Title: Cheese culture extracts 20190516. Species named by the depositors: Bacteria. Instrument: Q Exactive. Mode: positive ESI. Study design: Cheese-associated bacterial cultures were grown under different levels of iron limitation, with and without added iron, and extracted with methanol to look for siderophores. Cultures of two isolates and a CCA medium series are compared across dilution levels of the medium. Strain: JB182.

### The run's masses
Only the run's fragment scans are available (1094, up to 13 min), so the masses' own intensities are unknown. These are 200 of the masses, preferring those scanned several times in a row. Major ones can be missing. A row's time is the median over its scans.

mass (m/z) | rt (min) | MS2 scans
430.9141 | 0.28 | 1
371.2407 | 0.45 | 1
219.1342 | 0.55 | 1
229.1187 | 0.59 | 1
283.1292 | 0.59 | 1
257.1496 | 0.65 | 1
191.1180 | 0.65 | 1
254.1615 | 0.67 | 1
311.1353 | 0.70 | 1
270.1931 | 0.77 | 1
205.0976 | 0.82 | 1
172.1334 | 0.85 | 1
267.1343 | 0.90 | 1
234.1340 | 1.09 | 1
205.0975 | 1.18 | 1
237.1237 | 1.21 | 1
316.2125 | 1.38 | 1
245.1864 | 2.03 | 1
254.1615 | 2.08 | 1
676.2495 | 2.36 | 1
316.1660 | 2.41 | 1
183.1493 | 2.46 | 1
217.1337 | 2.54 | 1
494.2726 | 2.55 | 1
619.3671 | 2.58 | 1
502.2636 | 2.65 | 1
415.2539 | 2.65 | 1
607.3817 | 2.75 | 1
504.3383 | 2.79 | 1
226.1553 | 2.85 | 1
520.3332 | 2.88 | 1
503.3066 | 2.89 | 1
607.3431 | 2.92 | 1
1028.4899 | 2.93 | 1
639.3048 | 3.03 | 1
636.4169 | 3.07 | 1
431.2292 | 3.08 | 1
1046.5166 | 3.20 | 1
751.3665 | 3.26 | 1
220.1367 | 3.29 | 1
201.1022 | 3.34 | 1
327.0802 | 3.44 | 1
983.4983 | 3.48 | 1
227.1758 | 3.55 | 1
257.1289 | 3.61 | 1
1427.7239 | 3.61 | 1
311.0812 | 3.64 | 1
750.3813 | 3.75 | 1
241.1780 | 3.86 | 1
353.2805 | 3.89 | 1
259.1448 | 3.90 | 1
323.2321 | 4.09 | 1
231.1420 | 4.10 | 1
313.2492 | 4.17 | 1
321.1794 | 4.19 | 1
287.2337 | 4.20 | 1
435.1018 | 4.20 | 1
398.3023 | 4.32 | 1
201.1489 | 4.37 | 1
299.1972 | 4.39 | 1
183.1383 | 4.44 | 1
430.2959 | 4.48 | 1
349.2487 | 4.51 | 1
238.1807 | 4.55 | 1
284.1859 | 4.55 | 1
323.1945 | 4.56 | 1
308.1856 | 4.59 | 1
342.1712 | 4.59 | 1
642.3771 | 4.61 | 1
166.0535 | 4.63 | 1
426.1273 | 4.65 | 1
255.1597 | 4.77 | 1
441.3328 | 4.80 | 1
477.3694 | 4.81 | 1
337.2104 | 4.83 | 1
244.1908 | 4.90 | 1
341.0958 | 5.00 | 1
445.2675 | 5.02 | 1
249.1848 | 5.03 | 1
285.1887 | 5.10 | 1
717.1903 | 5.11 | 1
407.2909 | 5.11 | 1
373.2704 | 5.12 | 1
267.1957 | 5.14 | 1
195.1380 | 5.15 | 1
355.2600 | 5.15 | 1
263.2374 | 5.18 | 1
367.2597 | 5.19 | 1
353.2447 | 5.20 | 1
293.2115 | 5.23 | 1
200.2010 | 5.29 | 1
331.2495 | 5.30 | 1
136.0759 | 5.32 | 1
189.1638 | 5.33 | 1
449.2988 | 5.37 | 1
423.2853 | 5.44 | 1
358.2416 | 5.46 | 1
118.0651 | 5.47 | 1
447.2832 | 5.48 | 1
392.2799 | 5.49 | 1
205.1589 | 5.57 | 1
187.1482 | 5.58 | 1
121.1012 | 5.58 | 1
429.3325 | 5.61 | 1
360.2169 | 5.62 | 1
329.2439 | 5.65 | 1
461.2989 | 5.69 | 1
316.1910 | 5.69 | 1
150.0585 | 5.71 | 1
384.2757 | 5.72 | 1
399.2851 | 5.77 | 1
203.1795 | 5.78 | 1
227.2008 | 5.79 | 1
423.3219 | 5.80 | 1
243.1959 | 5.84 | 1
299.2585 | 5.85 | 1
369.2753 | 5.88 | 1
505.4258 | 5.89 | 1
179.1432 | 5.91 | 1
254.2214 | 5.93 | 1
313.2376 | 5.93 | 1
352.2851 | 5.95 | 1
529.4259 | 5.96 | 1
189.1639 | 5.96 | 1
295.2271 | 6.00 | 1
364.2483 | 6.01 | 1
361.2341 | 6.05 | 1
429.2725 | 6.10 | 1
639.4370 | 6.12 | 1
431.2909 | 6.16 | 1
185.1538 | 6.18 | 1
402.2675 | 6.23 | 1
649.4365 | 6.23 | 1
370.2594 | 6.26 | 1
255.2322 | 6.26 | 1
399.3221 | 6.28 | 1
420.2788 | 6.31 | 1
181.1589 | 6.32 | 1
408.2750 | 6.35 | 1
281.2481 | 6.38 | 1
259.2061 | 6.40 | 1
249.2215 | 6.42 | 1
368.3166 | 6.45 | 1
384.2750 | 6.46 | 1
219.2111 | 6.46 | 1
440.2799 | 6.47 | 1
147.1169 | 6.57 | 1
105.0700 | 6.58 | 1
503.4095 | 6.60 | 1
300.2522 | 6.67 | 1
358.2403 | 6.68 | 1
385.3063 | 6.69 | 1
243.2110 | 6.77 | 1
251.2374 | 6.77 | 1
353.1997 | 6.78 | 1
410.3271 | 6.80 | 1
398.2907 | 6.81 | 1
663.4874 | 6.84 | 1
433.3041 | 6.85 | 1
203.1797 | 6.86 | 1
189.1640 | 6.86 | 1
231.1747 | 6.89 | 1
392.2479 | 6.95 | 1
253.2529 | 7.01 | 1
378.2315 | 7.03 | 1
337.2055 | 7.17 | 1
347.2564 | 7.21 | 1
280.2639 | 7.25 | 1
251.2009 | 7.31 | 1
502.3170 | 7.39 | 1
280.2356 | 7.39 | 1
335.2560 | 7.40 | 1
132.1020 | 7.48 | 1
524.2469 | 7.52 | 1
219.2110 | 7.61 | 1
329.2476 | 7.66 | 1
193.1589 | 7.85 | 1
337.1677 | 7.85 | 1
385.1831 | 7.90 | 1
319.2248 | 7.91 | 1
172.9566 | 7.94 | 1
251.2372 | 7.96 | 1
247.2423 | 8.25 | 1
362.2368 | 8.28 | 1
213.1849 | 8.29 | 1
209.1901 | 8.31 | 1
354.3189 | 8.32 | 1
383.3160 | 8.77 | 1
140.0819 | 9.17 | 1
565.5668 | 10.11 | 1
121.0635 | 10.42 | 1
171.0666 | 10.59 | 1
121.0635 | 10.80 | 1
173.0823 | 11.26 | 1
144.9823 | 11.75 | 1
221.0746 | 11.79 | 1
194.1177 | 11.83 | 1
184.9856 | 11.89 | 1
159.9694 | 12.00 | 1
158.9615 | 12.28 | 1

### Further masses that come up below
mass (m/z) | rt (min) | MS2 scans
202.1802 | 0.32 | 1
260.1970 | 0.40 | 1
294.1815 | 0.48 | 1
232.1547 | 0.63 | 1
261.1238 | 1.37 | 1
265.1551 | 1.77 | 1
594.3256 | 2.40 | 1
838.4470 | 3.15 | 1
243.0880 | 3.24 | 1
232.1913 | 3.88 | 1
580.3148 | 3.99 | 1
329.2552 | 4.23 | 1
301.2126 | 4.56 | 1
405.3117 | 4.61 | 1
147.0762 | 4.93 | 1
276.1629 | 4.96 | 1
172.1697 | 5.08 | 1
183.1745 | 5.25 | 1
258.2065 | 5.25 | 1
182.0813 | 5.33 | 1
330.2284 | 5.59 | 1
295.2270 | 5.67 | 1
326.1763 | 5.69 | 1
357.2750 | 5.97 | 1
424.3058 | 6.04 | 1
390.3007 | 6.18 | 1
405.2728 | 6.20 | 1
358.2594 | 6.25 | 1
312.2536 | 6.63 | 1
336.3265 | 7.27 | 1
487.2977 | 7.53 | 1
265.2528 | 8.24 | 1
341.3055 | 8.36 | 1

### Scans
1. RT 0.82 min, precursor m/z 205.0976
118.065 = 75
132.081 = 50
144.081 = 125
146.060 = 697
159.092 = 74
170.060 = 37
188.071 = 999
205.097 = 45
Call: Putatively Tryptophan (C11H12N2O2, [M+H]+): NC(Cc1c[nH]c2ccccc12)C(=O)O Ambiguous: O=C(O)CNCc1c[nH]c2ccccc12 fits too.
Peaks:
118.065 = C8H8N+
132.081 = C9H10N+
144.081 = C10H10N+
146.060 = C9H8NO+
159.092 = C10H11N2+
170.060 = C11H8NO+
188.071 = C11H10NO2+
205.097 = C11H13N2O2+ (precursor)

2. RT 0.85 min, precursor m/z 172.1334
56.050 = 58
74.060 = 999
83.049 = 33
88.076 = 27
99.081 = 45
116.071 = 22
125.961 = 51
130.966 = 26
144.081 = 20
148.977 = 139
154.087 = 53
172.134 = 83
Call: [M+H]+ of C9H17NO2; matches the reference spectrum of CC1(C)CC(=O)CC(C)(C)N1O.
Peaks:
56.050 = C3H6N+
74.060 = C3H8NO+
83.049 = C5H7O+
99.081 = C6H11O+
116.071 = C5H10NO2+
172.134 = C9H18NO2+ (precursor)

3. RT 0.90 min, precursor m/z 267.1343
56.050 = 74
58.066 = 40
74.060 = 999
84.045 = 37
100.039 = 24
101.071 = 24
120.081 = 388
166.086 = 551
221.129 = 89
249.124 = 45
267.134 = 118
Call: Putatively H-Thr-Phe-OH (C13H18N2O4, [M+H]+): CC(O)C(N)C(=O)NC(Cc1ccccc1)C(=O)O. Belongs to Organic acids and derivatives > Carboxylic acids and derivatives.
Peaks:
56.050 = C3H6N+
58.066 = C3H8N+
74.060 = C3H8NO+
84.045 = C4H6NO+
101.071 = C4H9N2O+
120.081 = C8H10N+ phenylalanine immonium
166.086 = C9H12NO2+ (piece *NC(Cc1ccccc1)C(=O)O)
221.129 = C12H17N2O2+
249.124 = C13H17N2O3+
267.134 = C13H19N2O4+ (precursor)

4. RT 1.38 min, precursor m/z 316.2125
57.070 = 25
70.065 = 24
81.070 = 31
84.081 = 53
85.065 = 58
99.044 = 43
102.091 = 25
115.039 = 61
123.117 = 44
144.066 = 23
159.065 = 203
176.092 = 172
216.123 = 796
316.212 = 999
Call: [M+H]+ of C16H29NO5; best candidate, uncertain: COC(=O)CCC(=O)OCCN1C(C)(C)CC(O)CC1(C)C.
Chance of each structure for C16H29NO5 [M+H]+:
COC(=O)CCC(=O)OCCN1C(C)(C)CC(O)CC1(C)C: 0.66
C=C(CC(=O)OC)OOCCN1C(C)(C)CC(O)CC1(C)C: 0.06
COC(=O)CCC(=O)OCCN1C(C)(C)CCC(O)C1(C)C: 0.03
not listed: 0.25
Peaks:
84.081 = C5H10N+
85.065 = C5H9O+
99.044 = C5H7O2+
115.039 = C5H7O3+
123.117 = C9H15+
159.065 = C7H11O4+
176.092 = C7H14NO4+
216.123 = C10H18NO4+
316.212 = C16H30NO5+ (precursor)

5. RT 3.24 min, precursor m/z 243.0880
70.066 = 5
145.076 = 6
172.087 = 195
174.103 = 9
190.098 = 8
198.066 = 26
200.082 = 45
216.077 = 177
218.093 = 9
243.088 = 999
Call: C12H10N4O2, seen as [M+H]+. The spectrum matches lumichrome, Cc1cc2nc3nc(O)nc(O)c3nc2cc1C (MSI level 2).
Peaks:
172.087 = C10H10N3+
198.066 = C11H8N3O+
200.082 = C11H10N3O+
216.077 = C11H10N3O2+
243.088 = C12H11N4O2+ (precursor)

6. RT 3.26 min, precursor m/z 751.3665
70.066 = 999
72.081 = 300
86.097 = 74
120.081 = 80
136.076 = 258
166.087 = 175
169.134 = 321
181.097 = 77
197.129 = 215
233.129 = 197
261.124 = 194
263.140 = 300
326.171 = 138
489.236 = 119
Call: [M+H]+ of C38H50N6O10; a weak lead is CC(C)C(NC(=O)C1CCCN1C(=O)C(N)Cc1ccc(O)cc1)C(=O)NC(CCC(=O)O)C(=O)N1CCCC1C(=O)NC(Cc1ccccc1)C(=O)O or something close to it. Class: Carboxylic acids and derivatives.
Peaks:
70.066 = C4H8N+
72.081 = C4H10N+
86.097 = C5H12N+
120.081 = C8H10N+
136.076 = C8H10NO+
166.087 = C9H12NO2+
169.134 = C9H17N2O+
181.097 = C9H13N2O2+
197.129 = C10H17N2O2+
233.129 = C13H17N2O2+
261.124 = C14H17N2O3+
263.140 = C14H19N2O3+
326.171 = C15H24N3O5+
489.236 = C24H33N4O7+

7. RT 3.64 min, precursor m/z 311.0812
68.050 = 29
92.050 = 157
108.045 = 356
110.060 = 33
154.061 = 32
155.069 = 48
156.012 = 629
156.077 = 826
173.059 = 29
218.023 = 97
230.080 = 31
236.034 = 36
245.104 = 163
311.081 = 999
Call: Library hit: Sulfadimethoxine; C12H14N4O4S; [M+H]+; c1c(NS(=O)(=O)c2ccc(N)cc2)nc(OC)nc1OC. Alternative with the same formula: Sulfadoxine (COc1ncnc(NS(=O)(=O)c2ccc(N)cc2)c1OC). Belongs to Benzenoids > Benzene and substituted derivatives.
Peaks:
92.050 = C6H6N+
108.045 = C6H6NO+
110.060 = C6H8NO+
154.061 = C6H8N3O2+
156.012 = C6H6NO2S+
156.077 = C6H10N3O2+
218.023 = C6H8N3O4S+
245.104 = C12H13N4O2+
311.081 = C12H15N4O4S+ (precursor)

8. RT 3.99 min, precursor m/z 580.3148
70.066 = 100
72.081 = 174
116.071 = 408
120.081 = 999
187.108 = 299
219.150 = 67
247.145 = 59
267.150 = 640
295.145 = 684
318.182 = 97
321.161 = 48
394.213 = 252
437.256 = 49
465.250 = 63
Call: Likely CC(NC(=O)C(NC(=O)C(Cc1ccccc1)NC(=O)C(N)Cc1ccccc1)C(C)C)C(=O)N1CCCC1C(=O)O or a close isomer (C31H41N5O6, [M+H]+). Class: Polypeptides.
Peaks:
70.066 = C4H8N+
72.081 = C4H10N+
116.071 = C5H10NO2+
120.081 = C8H10N+
187.108 = C8H15N2O3+
219.150 = C13H19N2O+
247.145 = C14H19N2O2+
267.150 = C17H19N2O+
295.145 = C18H19N2O2+
318.182 = C17H24N3O3+
321.161 = C20H21N2O2+
394.213 = C23H28N3O3+
437.256 = C25H33N4O3+
465.250 = C26H33N4O4+

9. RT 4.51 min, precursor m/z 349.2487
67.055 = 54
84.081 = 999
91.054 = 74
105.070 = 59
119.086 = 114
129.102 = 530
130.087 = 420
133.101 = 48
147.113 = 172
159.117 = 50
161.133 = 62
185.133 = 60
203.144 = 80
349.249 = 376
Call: FA 14:4 amide of lysine, C20H32N2O3, [M+H]+ (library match).
Peaks:
67.055 = C5H7+
84.081 = C5H10N+
91.054 = C7H7+
105.070 = C8H9+
119.086 = C9H11+
129.102 = C6H13N2O+
130.087 = C6H12NO2+
133.101 = C10H13+
147.113 = C6H15N2O2+
159.117 = C12H15+
161.133 = C12H17+
185.133 = C14H17+
203.144 = C14H19O+
349.249 = C20H33N2O3+ (precursor)

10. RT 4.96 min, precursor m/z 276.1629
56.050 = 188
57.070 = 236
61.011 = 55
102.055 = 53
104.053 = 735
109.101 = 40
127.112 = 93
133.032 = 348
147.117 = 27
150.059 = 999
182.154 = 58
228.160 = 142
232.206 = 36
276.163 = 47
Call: Level 2: Met-C8:0 | C13H25NO3S | [M+H]+ | C(=O)(O)C(CCSC)NC(=O)CCCCCCC.
Peaks:
56.050 = C3H6N+
57.070 = C4H9+ (piece *CCCC)
61.011 = C2H5S+
102.055 = C4H8NO2+
104.053 = C4H10NS+
109.101 = C8H13+
127.112 = C8H15O+ (piece *C(=O)CCCCCCC)
133.032 = C5H9O2S+ (piece *C(CCSC)C(=O)O)
150.059 = C5H12NO2S+ (piece *NC(CCSC)C(=O)O)
182.154 = C11H20NO+
228.160 = C12H22NO3+
276.163 = C13H26NO3S+ (precursor)

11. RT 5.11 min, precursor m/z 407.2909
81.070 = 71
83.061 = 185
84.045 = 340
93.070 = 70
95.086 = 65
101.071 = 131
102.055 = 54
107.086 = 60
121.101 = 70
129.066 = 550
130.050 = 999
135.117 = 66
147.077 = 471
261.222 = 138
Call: FA 18:3 amide of glutamine, C23H38N2O4, [M+H]+ (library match). The chain is known only by its carbons and double bonds. Belongs to N-acyl amide.
Peaks:
81.070 = C6H9+
83.061 = C4H7N2+
84.045 = C4H6NO+
93.070 = C7H9+
95.086 = C7H11+
101.071 = C4H9N2O+
102.055 = C4H8NO2+
107.086 = C8H11+
121.101 = C9H13+
129.066 = C5H9N2O2+
130.050 = C5H8NO3+
135.117 = C10H15+
147.077 = C5H11N2O3+
261.222 = C18H29O+

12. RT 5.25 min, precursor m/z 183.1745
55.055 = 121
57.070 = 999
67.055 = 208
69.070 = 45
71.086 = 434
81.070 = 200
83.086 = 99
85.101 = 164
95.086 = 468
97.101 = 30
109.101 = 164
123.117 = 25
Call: Likely Dodecanoic acid, CCCCCCCCCCCC(=O)O or a close isomer (C12H24O2, [M+H-H2O]+). Class: Fatty Acyls.
Peaks:
55.055 = C4H7+
57.070 = C4H9+
67.055 = C5H7+
69.070 = C5H9+
71.086 = C5H11+
81.070 = C6H9+
83.086 = C6H11+
85.101 = C6H13+
95.086 = C7H11+
109.101 = C8H13+

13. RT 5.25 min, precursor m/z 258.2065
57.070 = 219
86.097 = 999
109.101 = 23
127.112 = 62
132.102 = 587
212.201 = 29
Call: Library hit: Leu-C8:0; C14H27NO3; [M+H]+; C(C(C)C)C(NC(=O)CCCCCCC)C(=O)O. No standard was run, so an isomer is possible.
Peaks:
57.070 = C4H9+
86.097 = C5H12N+
109.101 = C8H13+
127.112 = C8H15O+
132.102 = C6H14NO2+
212.201 = C13H26NO+

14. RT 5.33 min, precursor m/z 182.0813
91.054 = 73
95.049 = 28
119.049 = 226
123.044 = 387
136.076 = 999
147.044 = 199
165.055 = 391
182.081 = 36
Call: Neutral formula C9H11NO3 ([M+H]+); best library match Tyrosine, SMILES c1cc(O)ccc1CC(N)C(=O)O.
Peaks:
91.054 = C7H7+
95.049 = C6H7O+
119.049 = C8H7O+
123.044 = C7H7O2+
136.076 = C8H10NO+
147.044 = C9H7O2+
165.055 = C9H9O3+
182.081 = C9H12NO3+ (precursor)

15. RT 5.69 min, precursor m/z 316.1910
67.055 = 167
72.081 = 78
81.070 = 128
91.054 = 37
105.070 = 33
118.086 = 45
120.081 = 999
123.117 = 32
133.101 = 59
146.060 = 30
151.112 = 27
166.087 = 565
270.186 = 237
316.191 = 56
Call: FA 10:2 amide of phenylalanine, C19H25NO3, [M+H]+ (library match).
Peaks:
67.055 = C5H7+
72.081 = C4H10N+
81.070 = C6H9+
91.054 = C7H7+
105.070 = C8H9+
118.086 = C5H12NO2+
120.081 = C8H10N+
123.117 = C9H15+
133.101 = C10H13+
146.060 = C9H8NO+
151.112 = C10H15O+
166.087 = C9H12NO2+
270.186 = C18H24NO+
316.191 = C19H26NO3+ (precursor)

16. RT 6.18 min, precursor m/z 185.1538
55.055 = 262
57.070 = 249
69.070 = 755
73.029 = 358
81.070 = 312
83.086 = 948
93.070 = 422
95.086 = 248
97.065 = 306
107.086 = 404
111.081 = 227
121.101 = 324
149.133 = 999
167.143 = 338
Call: Likely delta-Undecalactone, CCCCCCC1CCCC(=O)O1 or a close isomer (C11H20O2, [M+H]+).
Chance of each structure:
delta-Undecalactone, CCCCCCC1CCCC(=O)O1 as [M+H]+: 0.17
11-hydroxyundecanoic acid, O=C(O)CCCCCCCCCCO as [M+H-H2O]+: 0.06
CCCCCCC1(C)CCC(=O)O1 as [M+H]+: 0.04
not listed: 0.73
Peaks:
55.055 = C4H7+
57.070 = C4H9+
69.070 = C5H9+
73.029 = C3H5O2+
81.070 = C6H9+
83.086 = C6H11+
93.070 = C7H9+
95.086 = C7H11+
97.065 = C6H9O+
107.086 = C8H11+
111.081 = C7H11O+
121.101 = C9H13+
149.133 = C11H17+
167.143 = C11H19O+

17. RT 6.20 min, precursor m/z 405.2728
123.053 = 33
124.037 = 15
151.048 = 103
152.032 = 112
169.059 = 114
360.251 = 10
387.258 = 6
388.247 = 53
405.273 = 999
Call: Likely the lipid FA 16:1 amide of glutamine (C21H38N2O4, [M+Na]+).
Peaks:
123.053 = C4H8N2NaO+
124.037 = C4H7NNaO2+
151.048 = C5H8N2NaO2+
152.032 = C5H7NNaO3+
169.059 = C5H10N2NaO3+
360.251 = C20H35NNaO3+
388.247 = C21H35NNaO4+
405.273 = C21H38N2NaO4+ (precursor)

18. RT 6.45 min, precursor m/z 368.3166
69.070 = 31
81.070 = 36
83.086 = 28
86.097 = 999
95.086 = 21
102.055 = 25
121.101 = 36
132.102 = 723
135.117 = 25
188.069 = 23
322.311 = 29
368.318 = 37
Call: Lipid FA 16:1 amide of leucine (C22H41NO3, [M+H]+); chains and positions are not fixed.
Peaks:
86.097 = C5H12N+
132.102 = C6H14NO2+
368.318 = C22H42NO3+ (precursor)

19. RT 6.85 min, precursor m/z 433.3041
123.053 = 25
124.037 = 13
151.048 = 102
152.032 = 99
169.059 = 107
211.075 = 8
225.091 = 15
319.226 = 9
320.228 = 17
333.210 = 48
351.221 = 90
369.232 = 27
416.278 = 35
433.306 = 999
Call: Likely the lipid FA 18:1 amide of glutamine (C23H42N2O4, [M+Na]+).
Peaks:
123.053 = C4H8N2NaO+
124.037 = C4H7NNaO2+
151.048 = C5H8N2NaO2+
152.032 = C5H7NNaO3+
169.059 = C5H10N2NaO3+
319.226 = C18H32NaO3+
416.278 = C23H39NNaO4+
433.306 = C23H42N2NaO4+ (precursor)

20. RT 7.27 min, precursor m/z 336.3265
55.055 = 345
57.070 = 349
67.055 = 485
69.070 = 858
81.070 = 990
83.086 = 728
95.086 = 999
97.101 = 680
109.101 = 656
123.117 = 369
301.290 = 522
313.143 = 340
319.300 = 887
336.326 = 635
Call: A weak lead: FA 22:2 amide, C22H41NO, [M+H]+.
Peaks:
55.055 = C4H7+
57.070 = C4H9+
67.055 = C5H7+
69.070 = C5H9+
81.070 = C6H9+
83.086 = C6H11+
95.086 = C7H11+
97.101 = C7H13+
109.101 = C8H13+
123.117 = C9H15+
301.290 = C22H37+
319.300 = C22H39O+
336.326 = C22H42NO+ (precursor)

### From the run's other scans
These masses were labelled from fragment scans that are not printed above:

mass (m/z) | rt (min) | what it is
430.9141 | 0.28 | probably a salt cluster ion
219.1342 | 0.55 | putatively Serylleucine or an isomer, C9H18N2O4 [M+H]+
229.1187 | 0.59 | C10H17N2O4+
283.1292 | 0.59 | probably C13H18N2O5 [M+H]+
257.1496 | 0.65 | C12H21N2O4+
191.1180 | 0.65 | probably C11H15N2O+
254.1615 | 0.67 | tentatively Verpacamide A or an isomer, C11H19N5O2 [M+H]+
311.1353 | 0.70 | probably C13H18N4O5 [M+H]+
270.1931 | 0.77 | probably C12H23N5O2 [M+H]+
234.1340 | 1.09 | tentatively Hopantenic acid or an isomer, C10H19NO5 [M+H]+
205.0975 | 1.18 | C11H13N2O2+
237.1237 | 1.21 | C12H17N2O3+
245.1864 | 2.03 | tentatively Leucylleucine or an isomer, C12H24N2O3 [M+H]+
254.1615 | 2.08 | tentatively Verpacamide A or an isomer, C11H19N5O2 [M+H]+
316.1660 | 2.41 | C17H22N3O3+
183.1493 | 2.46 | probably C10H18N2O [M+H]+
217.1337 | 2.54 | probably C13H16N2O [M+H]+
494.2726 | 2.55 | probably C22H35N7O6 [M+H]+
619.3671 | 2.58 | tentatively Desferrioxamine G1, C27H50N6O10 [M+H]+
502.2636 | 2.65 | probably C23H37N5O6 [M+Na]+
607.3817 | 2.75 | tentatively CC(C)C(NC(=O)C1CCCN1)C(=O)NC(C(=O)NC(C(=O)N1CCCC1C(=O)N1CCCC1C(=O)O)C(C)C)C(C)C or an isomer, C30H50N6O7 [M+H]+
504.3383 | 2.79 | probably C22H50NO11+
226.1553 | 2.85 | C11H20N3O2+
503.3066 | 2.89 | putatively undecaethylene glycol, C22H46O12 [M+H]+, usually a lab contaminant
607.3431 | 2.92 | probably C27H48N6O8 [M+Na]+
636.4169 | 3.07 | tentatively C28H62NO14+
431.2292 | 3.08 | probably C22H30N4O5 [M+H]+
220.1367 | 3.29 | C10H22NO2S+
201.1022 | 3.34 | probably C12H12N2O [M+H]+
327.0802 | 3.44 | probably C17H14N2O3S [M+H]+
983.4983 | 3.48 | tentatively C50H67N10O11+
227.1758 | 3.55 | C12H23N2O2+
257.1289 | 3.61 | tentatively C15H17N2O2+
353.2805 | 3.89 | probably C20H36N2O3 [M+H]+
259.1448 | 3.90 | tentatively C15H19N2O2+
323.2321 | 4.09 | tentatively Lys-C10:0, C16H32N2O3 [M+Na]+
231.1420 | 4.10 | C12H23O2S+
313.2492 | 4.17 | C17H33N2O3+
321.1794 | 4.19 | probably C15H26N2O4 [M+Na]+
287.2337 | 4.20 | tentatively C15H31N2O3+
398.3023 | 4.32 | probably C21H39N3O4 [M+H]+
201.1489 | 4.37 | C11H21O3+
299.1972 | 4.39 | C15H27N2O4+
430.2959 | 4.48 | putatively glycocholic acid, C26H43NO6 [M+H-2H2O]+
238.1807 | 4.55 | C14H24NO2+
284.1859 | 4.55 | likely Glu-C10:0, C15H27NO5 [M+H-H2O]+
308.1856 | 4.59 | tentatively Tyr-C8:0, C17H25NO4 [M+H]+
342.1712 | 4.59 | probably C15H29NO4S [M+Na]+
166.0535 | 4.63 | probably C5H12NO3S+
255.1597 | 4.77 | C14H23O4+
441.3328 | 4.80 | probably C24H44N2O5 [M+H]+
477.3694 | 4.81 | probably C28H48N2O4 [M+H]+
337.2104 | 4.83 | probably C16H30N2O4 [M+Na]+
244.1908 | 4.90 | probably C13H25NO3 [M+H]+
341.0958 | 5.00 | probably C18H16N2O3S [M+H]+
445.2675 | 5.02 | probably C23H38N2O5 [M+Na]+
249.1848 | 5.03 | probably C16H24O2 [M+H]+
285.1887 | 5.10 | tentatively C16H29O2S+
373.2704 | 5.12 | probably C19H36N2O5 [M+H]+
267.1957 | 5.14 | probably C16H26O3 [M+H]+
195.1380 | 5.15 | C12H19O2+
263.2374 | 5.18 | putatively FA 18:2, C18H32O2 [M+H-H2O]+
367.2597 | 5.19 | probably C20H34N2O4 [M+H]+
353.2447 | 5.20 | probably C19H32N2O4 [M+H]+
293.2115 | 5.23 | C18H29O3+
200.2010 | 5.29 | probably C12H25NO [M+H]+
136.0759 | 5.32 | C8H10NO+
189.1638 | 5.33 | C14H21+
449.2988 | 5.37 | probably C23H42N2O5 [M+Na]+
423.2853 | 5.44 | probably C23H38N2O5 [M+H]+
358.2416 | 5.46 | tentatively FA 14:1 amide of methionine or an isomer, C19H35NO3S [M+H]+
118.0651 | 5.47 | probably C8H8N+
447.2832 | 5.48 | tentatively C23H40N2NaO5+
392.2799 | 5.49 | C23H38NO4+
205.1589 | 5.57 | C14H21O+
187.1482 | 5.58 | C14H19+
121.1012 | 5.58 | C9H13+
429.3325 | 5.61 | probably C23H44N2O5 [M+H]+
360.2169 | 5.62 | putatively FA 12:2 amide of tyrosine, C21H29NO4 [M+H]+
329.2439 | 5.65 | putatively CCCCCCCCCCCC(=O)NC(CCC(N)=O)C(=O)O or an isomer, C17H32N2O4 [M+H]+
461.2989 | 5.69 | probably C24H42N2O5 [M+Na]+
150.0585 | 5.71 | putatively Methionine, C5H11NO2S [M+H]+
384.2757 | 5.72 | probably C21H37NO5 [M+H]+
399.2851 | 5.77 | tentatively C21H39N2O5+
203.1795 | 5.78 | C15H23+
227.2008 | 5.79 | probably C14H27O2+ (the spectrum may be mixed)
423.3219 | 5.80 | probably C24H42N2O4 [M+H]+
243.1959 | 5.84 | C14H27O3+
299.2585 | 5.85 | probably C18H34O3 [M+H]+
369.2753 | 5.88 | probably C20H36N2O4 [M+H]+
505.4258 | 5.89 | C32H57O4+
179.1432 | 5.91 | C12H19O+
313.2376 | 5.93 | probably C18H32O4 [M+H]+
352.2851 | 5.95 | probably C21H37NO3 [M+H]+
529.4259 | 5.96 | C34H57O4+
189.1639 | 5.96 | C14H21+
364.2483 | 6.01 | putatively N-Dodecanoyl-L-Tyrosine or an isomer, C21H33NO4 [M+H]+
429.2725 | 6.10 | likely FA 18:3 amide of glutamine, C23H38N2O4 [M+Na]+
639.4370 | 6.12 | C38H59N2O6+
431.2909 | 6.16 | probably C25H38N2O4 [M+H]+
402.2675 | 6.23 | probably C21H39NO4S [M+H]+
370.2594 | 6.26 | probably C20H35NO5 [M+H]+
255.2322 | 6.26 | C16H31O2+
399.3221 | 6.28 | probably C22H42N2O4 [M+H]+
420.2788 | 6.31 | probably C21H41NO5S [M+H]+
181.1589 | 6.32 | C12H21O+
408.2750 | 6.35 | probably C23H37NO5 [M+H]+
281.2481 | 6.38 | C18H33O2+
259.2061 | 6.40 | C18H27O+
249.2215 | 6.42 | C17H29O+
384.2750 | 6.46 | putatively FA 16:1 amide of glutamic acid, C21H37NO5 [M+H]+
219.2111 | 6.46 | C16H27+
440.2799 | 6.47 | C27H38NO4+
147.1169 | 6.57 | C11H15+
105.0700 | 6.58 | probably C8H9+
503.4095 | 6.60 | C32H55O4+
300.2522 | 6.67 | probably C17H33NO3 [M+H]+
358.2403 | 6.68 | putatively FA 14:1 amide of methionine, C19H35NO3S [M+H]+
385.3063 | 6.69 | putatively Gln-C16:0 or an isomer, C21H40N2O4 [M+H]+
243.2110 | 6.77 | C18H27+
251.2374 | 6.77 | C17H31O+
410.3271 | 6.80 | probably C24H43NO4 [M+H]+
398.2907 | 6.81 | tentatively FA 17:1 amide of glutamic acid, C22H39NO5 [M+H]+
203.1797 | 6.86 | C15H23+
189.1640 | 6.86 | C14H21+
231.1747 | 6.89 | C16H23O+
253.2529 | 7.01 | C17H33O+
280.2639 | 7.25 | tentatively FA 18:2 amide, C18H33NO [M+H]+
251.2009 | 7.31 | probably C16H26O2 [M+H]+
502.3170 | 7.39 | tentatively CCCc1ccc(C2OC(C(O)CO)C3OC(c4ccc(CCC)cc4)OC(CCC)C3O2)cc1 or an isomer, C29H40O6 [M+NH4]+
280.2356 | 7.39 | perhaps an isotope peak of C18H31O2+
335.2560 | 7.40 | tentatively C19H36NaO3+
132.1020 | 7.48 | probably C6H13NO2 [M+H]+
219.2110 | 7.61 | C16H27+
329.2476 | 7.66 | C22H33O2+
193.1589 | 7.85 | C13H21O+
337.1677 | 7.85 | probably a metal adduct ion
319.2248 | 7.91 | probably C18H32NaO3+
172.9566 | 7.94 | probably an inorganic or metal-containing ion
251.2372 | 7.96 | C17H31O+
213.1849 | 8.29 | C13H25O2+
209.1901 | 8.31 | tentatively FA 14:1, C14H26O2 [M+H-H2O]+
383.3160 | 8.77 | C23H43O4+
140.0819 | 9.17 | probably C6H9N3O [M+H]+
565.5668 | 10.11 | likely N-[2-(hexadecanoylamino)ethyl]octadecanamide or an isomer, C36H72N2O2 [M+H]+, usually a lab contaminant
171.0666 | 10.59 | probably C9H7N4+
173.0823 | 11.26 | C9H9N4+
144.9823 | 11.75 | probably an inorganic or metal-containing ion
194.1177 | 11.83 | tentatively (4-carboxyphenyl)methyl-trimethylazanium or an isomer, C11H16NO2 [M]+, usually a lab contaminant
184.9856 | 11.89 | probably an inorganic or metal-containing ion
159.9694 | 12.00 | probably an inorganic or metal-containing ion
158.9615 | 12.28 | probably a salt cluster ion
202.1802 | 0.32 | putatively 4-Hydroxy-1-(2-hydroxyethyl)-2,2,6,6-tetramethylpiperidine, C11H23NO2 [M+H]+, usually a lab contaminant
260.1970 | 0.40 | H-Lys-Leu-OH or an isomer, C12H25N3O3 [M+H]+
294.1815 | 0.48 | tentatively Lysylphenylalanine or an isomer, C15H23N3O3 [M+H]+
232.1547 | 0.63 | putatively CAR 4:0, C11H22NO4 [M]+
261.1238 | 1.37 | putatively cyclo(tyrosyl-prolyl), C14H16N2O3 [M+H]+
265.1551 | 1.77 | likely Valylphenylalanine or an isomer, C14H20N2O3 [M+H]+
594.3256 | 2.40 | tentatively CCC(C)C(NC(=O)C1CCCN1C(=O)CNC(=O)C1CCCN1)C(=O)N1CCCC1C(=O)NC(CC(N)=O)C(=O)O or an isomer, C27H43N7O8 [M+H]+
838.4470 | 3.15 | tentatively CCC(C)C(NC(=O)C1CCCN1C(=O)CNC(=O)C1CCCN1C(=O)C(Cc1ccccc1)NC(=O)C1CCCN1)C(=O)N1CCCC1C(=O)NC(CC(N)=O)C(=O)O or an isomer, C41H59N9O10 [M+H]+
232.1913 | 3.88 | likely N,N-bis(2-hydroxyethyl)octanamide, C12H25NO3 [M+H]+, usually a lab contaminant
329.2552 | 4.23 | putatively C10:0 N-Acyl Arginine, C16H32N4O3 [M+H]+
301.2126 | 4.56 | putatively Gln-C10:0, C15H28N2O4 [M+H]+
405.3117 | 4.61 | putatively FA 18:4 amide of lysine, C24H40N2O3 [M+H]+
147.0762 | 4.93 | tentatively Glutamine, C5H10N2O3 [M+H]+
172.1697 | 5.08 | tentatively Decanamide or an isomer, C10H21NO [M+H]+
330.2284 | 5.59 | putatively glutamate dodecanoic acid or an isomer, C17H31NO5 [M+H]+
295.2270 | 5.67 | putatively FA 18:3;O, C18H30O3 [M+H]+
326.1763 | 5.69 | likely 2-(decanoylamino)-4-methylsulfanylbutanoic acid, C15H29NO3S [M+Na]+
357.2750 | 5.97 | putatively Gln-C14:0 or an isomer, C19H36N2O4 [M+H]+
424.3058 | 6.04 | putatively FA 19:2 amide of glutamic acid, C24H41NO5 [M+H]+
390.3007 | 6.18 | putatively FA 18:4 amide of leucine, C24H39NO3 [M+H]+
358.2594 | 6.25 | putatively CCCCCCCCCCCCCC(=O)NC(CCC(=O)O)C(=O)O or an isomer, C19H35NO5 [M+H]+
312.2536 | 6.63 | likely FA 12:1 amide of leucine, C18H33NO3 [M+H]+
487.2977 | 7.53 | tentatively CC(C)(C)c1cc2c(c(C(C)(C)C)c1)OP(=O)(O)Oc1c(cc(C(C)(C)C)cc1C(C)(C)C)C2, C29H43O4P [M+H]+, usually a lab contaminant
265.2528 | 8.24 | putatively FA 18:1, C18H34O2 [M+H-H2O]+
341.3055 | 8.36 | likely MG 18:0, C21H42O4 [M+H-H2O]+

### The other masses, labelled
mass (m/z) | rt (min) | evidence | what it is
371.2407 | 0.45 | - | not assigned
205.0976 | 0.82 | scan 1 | putatively Tryptophan or an isomer, C11H12N2O2 [M+H]+
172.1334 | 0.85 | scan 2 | putatively CC1(C)CC(=O)CC(C)(C)N1O, C9H17NO2 [M+H]+, usually a lab contaminant
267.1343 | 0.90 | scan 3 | putatively H-Thr-Phe-OH, C13H18N2O4 [M+H]+
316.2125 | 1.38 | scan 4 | tentatively COC(=O)CCC(=O)OCCN1C(C)(C)CC(O)CC1(C)C, C16H29NO5 [M+H]+, usually a lab contaminant
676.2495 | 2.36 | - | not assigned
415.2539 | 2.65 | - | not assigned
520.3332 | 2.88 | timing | probably [M+NH4]+ of the molecule that gives 503.3066 (putatively undecaethylene glycol), usually a lab contaminant
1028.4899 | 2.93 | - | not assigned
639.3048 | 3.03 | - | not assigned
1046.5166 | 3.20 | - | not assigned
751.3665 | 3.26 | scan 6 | tentatively CC(C)C(NC(=O)C1CCCN1C(=O)C(N)Cc1ccc(O)cc1)C(=O)NC(CCC(=O)O)C(=O)N1CCCC1C(=O)NC(Cc1ccccc1)C(=O)O or an isomer, C38H50N6O10 [M+H]+
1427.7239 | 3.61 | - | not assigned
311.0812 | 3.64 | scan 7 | putatively Sulfadimethoxine or an isomer, C12H14N4O4S [M+H]+, often an added standard
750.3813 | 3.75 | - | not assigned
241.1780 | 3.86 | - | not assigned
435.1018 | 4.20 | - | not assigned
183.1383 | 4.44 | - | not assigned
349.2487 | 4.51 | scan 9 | putatively FA 14:4 amide of lysine, C20H32N2O3 [M+H]+
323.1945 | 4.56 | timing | probably [M+Na]+ of the molecule that gives 301.2126 (putatively Gln-C10:0)
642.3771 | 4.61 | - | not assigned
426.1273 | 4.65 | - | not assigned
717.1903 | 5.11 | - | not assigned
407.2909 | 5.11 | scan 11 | putatively FA 18:3 amide of glutamine, C23H38N2O4 [M+H]+
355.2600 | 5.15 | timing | probably [M+H-H2O]+ of the molecule that gives 373.2704 (C19H36N2O5)
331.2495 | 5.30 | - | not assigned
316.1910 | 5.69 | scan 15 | putatively FA 10:2 amide of phenylalanine, C19H25NO3 [M+H]+
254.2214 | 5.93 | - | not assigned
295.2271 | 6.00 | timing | probably [M+H-H2O]+ of the molecule that gives 313.2376 (C18H32O4)
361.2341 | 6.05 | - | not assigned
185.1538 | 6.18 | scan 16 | likely delta-Undecalactone or an isomer, C11H20O2 [M+H]+
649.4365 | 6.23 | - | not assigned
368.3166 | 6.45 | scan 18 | FA 16:1 amide of leucine, C22H41NO3 [M+H]+
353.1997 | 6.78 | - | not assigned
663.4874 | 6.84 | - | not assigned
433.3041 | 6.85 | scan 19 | likely FA 18:1 amide of glutamine, C23H42N2O4 [M+Na]+
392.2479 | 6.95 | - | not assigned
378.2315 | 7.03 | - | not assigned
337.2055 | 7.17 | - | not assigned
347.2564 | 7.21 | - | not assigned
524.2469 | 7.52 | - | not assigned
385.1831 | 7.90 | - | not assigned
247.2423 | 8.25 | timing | probably [M+H-2H2O]+ of the molecule that gives 265.2528 (putatively FA 18:1)
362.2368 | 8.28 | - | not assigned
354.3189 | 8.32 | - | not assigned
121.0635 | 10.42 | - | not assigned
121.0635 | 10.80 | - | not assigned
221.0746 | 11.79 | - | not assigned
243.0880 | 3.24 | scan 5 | putatively lumichrome, C12H10N4O2 [M+H]+
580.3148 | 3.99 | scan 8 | likely CC(NC(=O)C(NC(=O)C(Cc1ccccc1)NC(=O)C(N)Cc1ccccc1)C(C)C)C(=O)N1CCCC1C(=O)O or an isomer, C31H41N5O6 [M+H]+
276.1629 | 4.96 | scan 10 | putatively Met-C8:0, C13H25NO3S [M+H]+
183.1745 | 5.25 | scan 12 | likely Dodecanoic acid or an isomer, C12H24O2 [M+H-H2O]+
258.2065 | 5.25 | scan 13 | putatively Leu-C8:0 or an isomer, C14H27NO3 [M+H]+
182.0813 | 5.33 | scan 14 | putatively Tyrosine, C9H11NO3 [M+H]+
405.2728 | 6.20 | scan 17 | likely FA 16:1 amide of glutamine, C21H38N2O4 [M+Na]+
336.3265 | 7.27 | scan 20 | tentatively FA 22:2 amide, C22H41NO [M+H]+, usually a lab contaminant

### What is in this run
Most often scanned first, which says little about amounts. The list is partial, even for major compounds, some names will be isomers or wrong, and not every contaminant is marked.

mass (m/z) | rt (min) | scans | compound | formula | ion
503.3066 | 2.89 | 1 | putatively undecaethylene glycol, usually a lab contaminant | C22H46O12 | [M+H]+
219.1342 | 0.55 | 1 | putatively Serylleucine or an isomer | C9H18N2O4 | [M+H]+
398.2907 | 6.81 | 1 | tentatively FA 17:1 amide of glutamic acid | C22H39NO5 | [M+H]+
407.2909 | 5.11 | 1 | putatively FA 18:3 amide of glutamine | C23H38N2O4 | [M+H]+
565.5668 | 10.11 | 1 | likely N-[2-(hexadecanoylamino)ethyl]octadecanamide or an isomer, usually a lab contaminant | C36H72N2O2 | [M+H]+
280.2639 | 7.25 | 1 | tentatively FA 18:2 amide | C18H33NO | [M+H]+
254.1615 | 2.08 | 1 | tentatively Verpacamide A or an isomer | C11H19N5O2 | [M+H]+
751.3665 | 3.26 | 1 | tentatively CC(C)C(NC(=O)C1CCCN1C(=O)C(N)Cc1ccc(O)cc1)C(=O)NC(CCC(=O)O)C(=O)N1CCCC1C(=O)NC(Cc1ccccc1)C(=O)O or an isomer | C38H50N6O10 | [M+H]+
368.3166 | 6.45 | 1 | FA 16:1 amide of leucine | C22H41NO3 | [M+H]+
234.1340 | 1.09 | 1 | tentatively Hopantenic acid or an isomer | C10H19NO5 | [M+H]+
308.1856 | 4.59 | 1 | tentatively Tyr-C8:0 | C17H25NO4 | [M+H]+
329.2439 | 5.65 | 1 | putatively CCCCCCCCCCCC(=O)NC(CCC(N)=O)C(=O)O or an isomer | C17H32N2O4 | [M+H]+
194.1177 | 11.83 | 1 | tentatively (4-carboxyphenyl)methyl-trimethylazanium or an isomer, usually a lab contaminant | C11H16NO2 | [M]+
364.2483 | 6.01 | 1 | putatively N-Dodecanoyl-L-Tyrosine or an isomer | C21H33NO4 | [M+H]+
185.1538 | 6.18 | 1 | likely delta-Undecalactone or an isomer | C11H20O2 | [M+H]+
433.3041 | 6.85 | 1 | likely FA 18:1 amide of glutamine | C23H42N2O4 | [M+Na]+
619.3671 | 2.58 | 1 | tentatively Desferrioxamine G1 | C27H50N6O10 | [M+H]+
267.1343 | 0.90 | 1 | putatively H-Thr-Phe-OH | C13H18N2O4 | [M+H]+
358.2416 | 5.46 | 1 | tentatively FA 14:1 amide of methionine or an isomer | C19H35NO3S | [M+H]+
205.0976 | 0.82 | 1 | putatively Tryptophan or an isomer | C11H12N2O2 | [M+H]+
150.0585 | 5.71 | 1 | putatively Methionine | C5H11NO2S | [M+H]+
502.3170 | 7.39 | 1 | tentatively CCCc1ccc(C2OC(C(O)CO)C3OC(c4ccc(CCC)cc4)OC(CCC)C3O2)cc1 or an isomer | C29H40O6 | [M+NH4]+
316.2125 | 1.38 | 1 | tentatively COC(=O)CCC(=O)OCCN1C(C)(C)CC(O)CC1(C)C, usually a lab contaminant | C16H29NO5 | [M+H]+
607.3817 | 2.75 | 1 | tentatively CC(C)C(NC(=O)C1CCCN1)C(=O)NC(C(=O)NC(C(=O)N1CCCC1C(=O)N1CCCC1C(=O)O)C(C)C)C(C)C or an isomer | C30H50N6O7 | [M+H]+
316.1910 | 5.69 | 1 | putatively FA 10:2 amide of phenylalanine | C19H25NO3 | [M+H]+
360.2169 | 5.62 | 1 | putatively FA 12:2 amide of tyrosine | C21H29NO4 | [M+H]+
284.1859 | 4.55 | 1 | likely Glu-C10:0 | C15H27NO5 | [M+H-H2O]+
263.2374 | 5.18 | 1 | putatively FA 18:2 | C18H32O2 | [M+H-H2O]+
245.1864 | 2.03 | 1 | tentatively Leucylleucine or an isomer | C12H24N2O3 | [M+H]+
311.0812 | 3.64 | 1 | putatively Sulfadimethoxine or an isomer, often an added standard | C12H14N4O4S | [M+H]+
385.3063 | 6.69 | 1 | putatively Gln-C16:0 or an isomer | C21H40N2O4 | [M+H]+
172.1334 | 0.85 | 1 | putatively CC1(C)CC(=O)CC(C)(C)N1O, usually a lab contaminant | C9H17NO2 | [M+H]+
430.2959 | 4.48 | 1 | putatively glycocholic acid | C26H43NO6 | [M+H-2H2O]+
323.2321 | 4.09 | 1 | tentatively Lys-C10:0 | C16H32N2O3 | [M+Na]+
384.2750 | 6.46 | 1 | putatively FA 16:1 amide of glutamic acid | C21H37NO5 | [M+H]+
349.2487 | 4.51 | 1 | putatively FA 14:4 amide of lysine | C20H32N2O3 | [M+H]+
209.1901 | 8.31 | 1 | tentatively FA 14:1 | C14H26O2 | [M+H-H2O]+
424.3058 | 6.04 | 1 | putatively FA 19:2 amide of glutamic acid | C24H41NO5 | [M+H]+
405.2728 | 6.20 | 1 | likely FA 16:1 amide of glutamine | C21H38N2O4 | [M+Na]+
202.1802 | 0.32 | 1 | putatively 4-Hydroxy-1-(2-hydroxyethyl)-2,2,6,6-tetramethylpiperidine, usually a lab contaminant | C11H23NO2 | [M+H]+
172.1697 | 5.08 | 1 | tentatively Decanamide or an isomer | C10H21NO | [M+H]+
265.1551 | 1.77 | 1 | likely Valylphenylalanine or an isomer | C14H20N2O3 | [M+H]+
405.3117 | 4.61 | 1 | putatively FA 18:4 amide of lysine | C24H40N2O3 | [M+H]+
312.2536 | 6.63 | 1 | likely FA 12:1 amide of leucine | C18H33NO3 | [M+H]+
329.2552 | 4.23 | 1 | putatively C10:0 N-Acyl Arginine | C16H32N4O3 | [M+H]+
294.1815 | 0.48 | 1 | tentatively Lysylphenylalanine or an isomer | C15H23N3O3 | [M+H]+
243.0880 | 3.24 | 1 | putatively lumichrome | C12H10N4O2 | [M+H]+
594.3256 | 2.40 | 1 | tentatively CCC(C)C(NC(=O)C1CCCN1C(=O)CNC(=O)C1CCCN1)C(=O)N1CCCC1C(=O)NC(CC(N)=O)C(=O)O or an isomer | C27H43N7O8 | [M+H]+
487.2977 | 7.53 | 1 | tentatively CC(C)(C)c1cc2c(c(C(C)(C)C)c1)OP(=O)(O)Oc1c(cc(C(C)(C)C)cc1C(C)(C)C)C2, usually a lab contaminant | C29H43O4P | [M+H]+
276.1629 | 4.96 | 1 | putatively Met-C8:0 | C13H25NO3S | [M+H]+
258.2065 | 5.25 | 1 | putatively Leu-C8:0 or an isomer | C14H27NO3 | [M+H]+
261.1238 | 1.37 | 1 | putatively cyclo(tyrosyl-prolyl) | C14H16N2O3 | [M+H]+
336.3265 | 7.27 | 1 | tentatively FA 22:2 amide, usually a lab contaminant | C22H41NO | [M+H]+
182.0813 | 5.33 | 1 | putatively Tyrosine | C9H11NO3 | [M+H]+
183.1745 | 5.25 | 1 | likely Dodecanoic acid or an isomer | C12H24O2 | [M+H-H2O]+
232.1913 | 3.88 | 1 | likely N,N-bis(2-hydroxyethyl)octanamide, usually a lab contaminant | C12H25NO3 | [M+H]+
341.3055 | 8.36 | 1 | likely MG 18:0 | C21H42O4 | [M+H-H2O]+
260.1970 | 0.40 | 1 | H-Lys-Leu-OH or an isomer | C12H25N3O3 | [M+H]+
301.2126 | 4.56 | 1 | putatively Gln-C10:0 | C15H28N2O4 | [M+H]+
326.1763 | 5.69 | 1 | likely 2-(decanoylamino)-4-methylsulfanylbutanoic acid | C15H29NO3S | [M+Na]+
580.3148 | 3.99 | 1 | likely CC(NC(=O)C(NC(=O)C(Cc1ccccc1)NC(=O)C(N)Cc1ccccc1)C(C)C)C(=O)N1CCCC1C(=O)O or an isomer | C31H41N5O6 | [M+H]+
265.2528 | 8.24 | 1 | putatively FA 18:1 | C18H34O2 | [M+H-H2O]+
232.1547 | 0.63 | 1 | putatively CAR 4:0 | C11H22NO4 | [M]+
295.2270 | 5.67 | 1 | putatively FA 18:3;O | C18H30O3 | [M+H]+
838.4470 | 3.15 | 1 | tentatively CCC(C)C(NC(=O)C1CCCN1C(=O)CNC(=O)C1CCCN1C(=O)C(Cc1ccccc1)NC(=O)C1CCCN1)C(=O)N1CCCC1C(=O)NC(CC(N)=O)C(=O)O or an isomer | C41H59N9O10 | [M+H]+
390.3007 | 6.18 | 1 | putatively FA 18:4 amide of leucine | C24H39NO3 | [M+H]+
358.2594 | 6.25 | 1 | putatively CCCCCCCCCCCCCC(=O)NC(CCC(=O)O)C(=O)O or an isomer | C19H35NO5 | [M+H]+
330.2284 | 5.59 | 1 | putatively glutamate dodecanoic acid or an isomer | C17H31NO5 | [M+H]+
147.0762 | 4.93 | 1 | tentatively Glutamine | C5H10N2O3 | [M+H]+
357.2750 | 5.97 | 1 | putatively Gln-C14:0 or an isomer | C19H36N2O4 | [M+H]+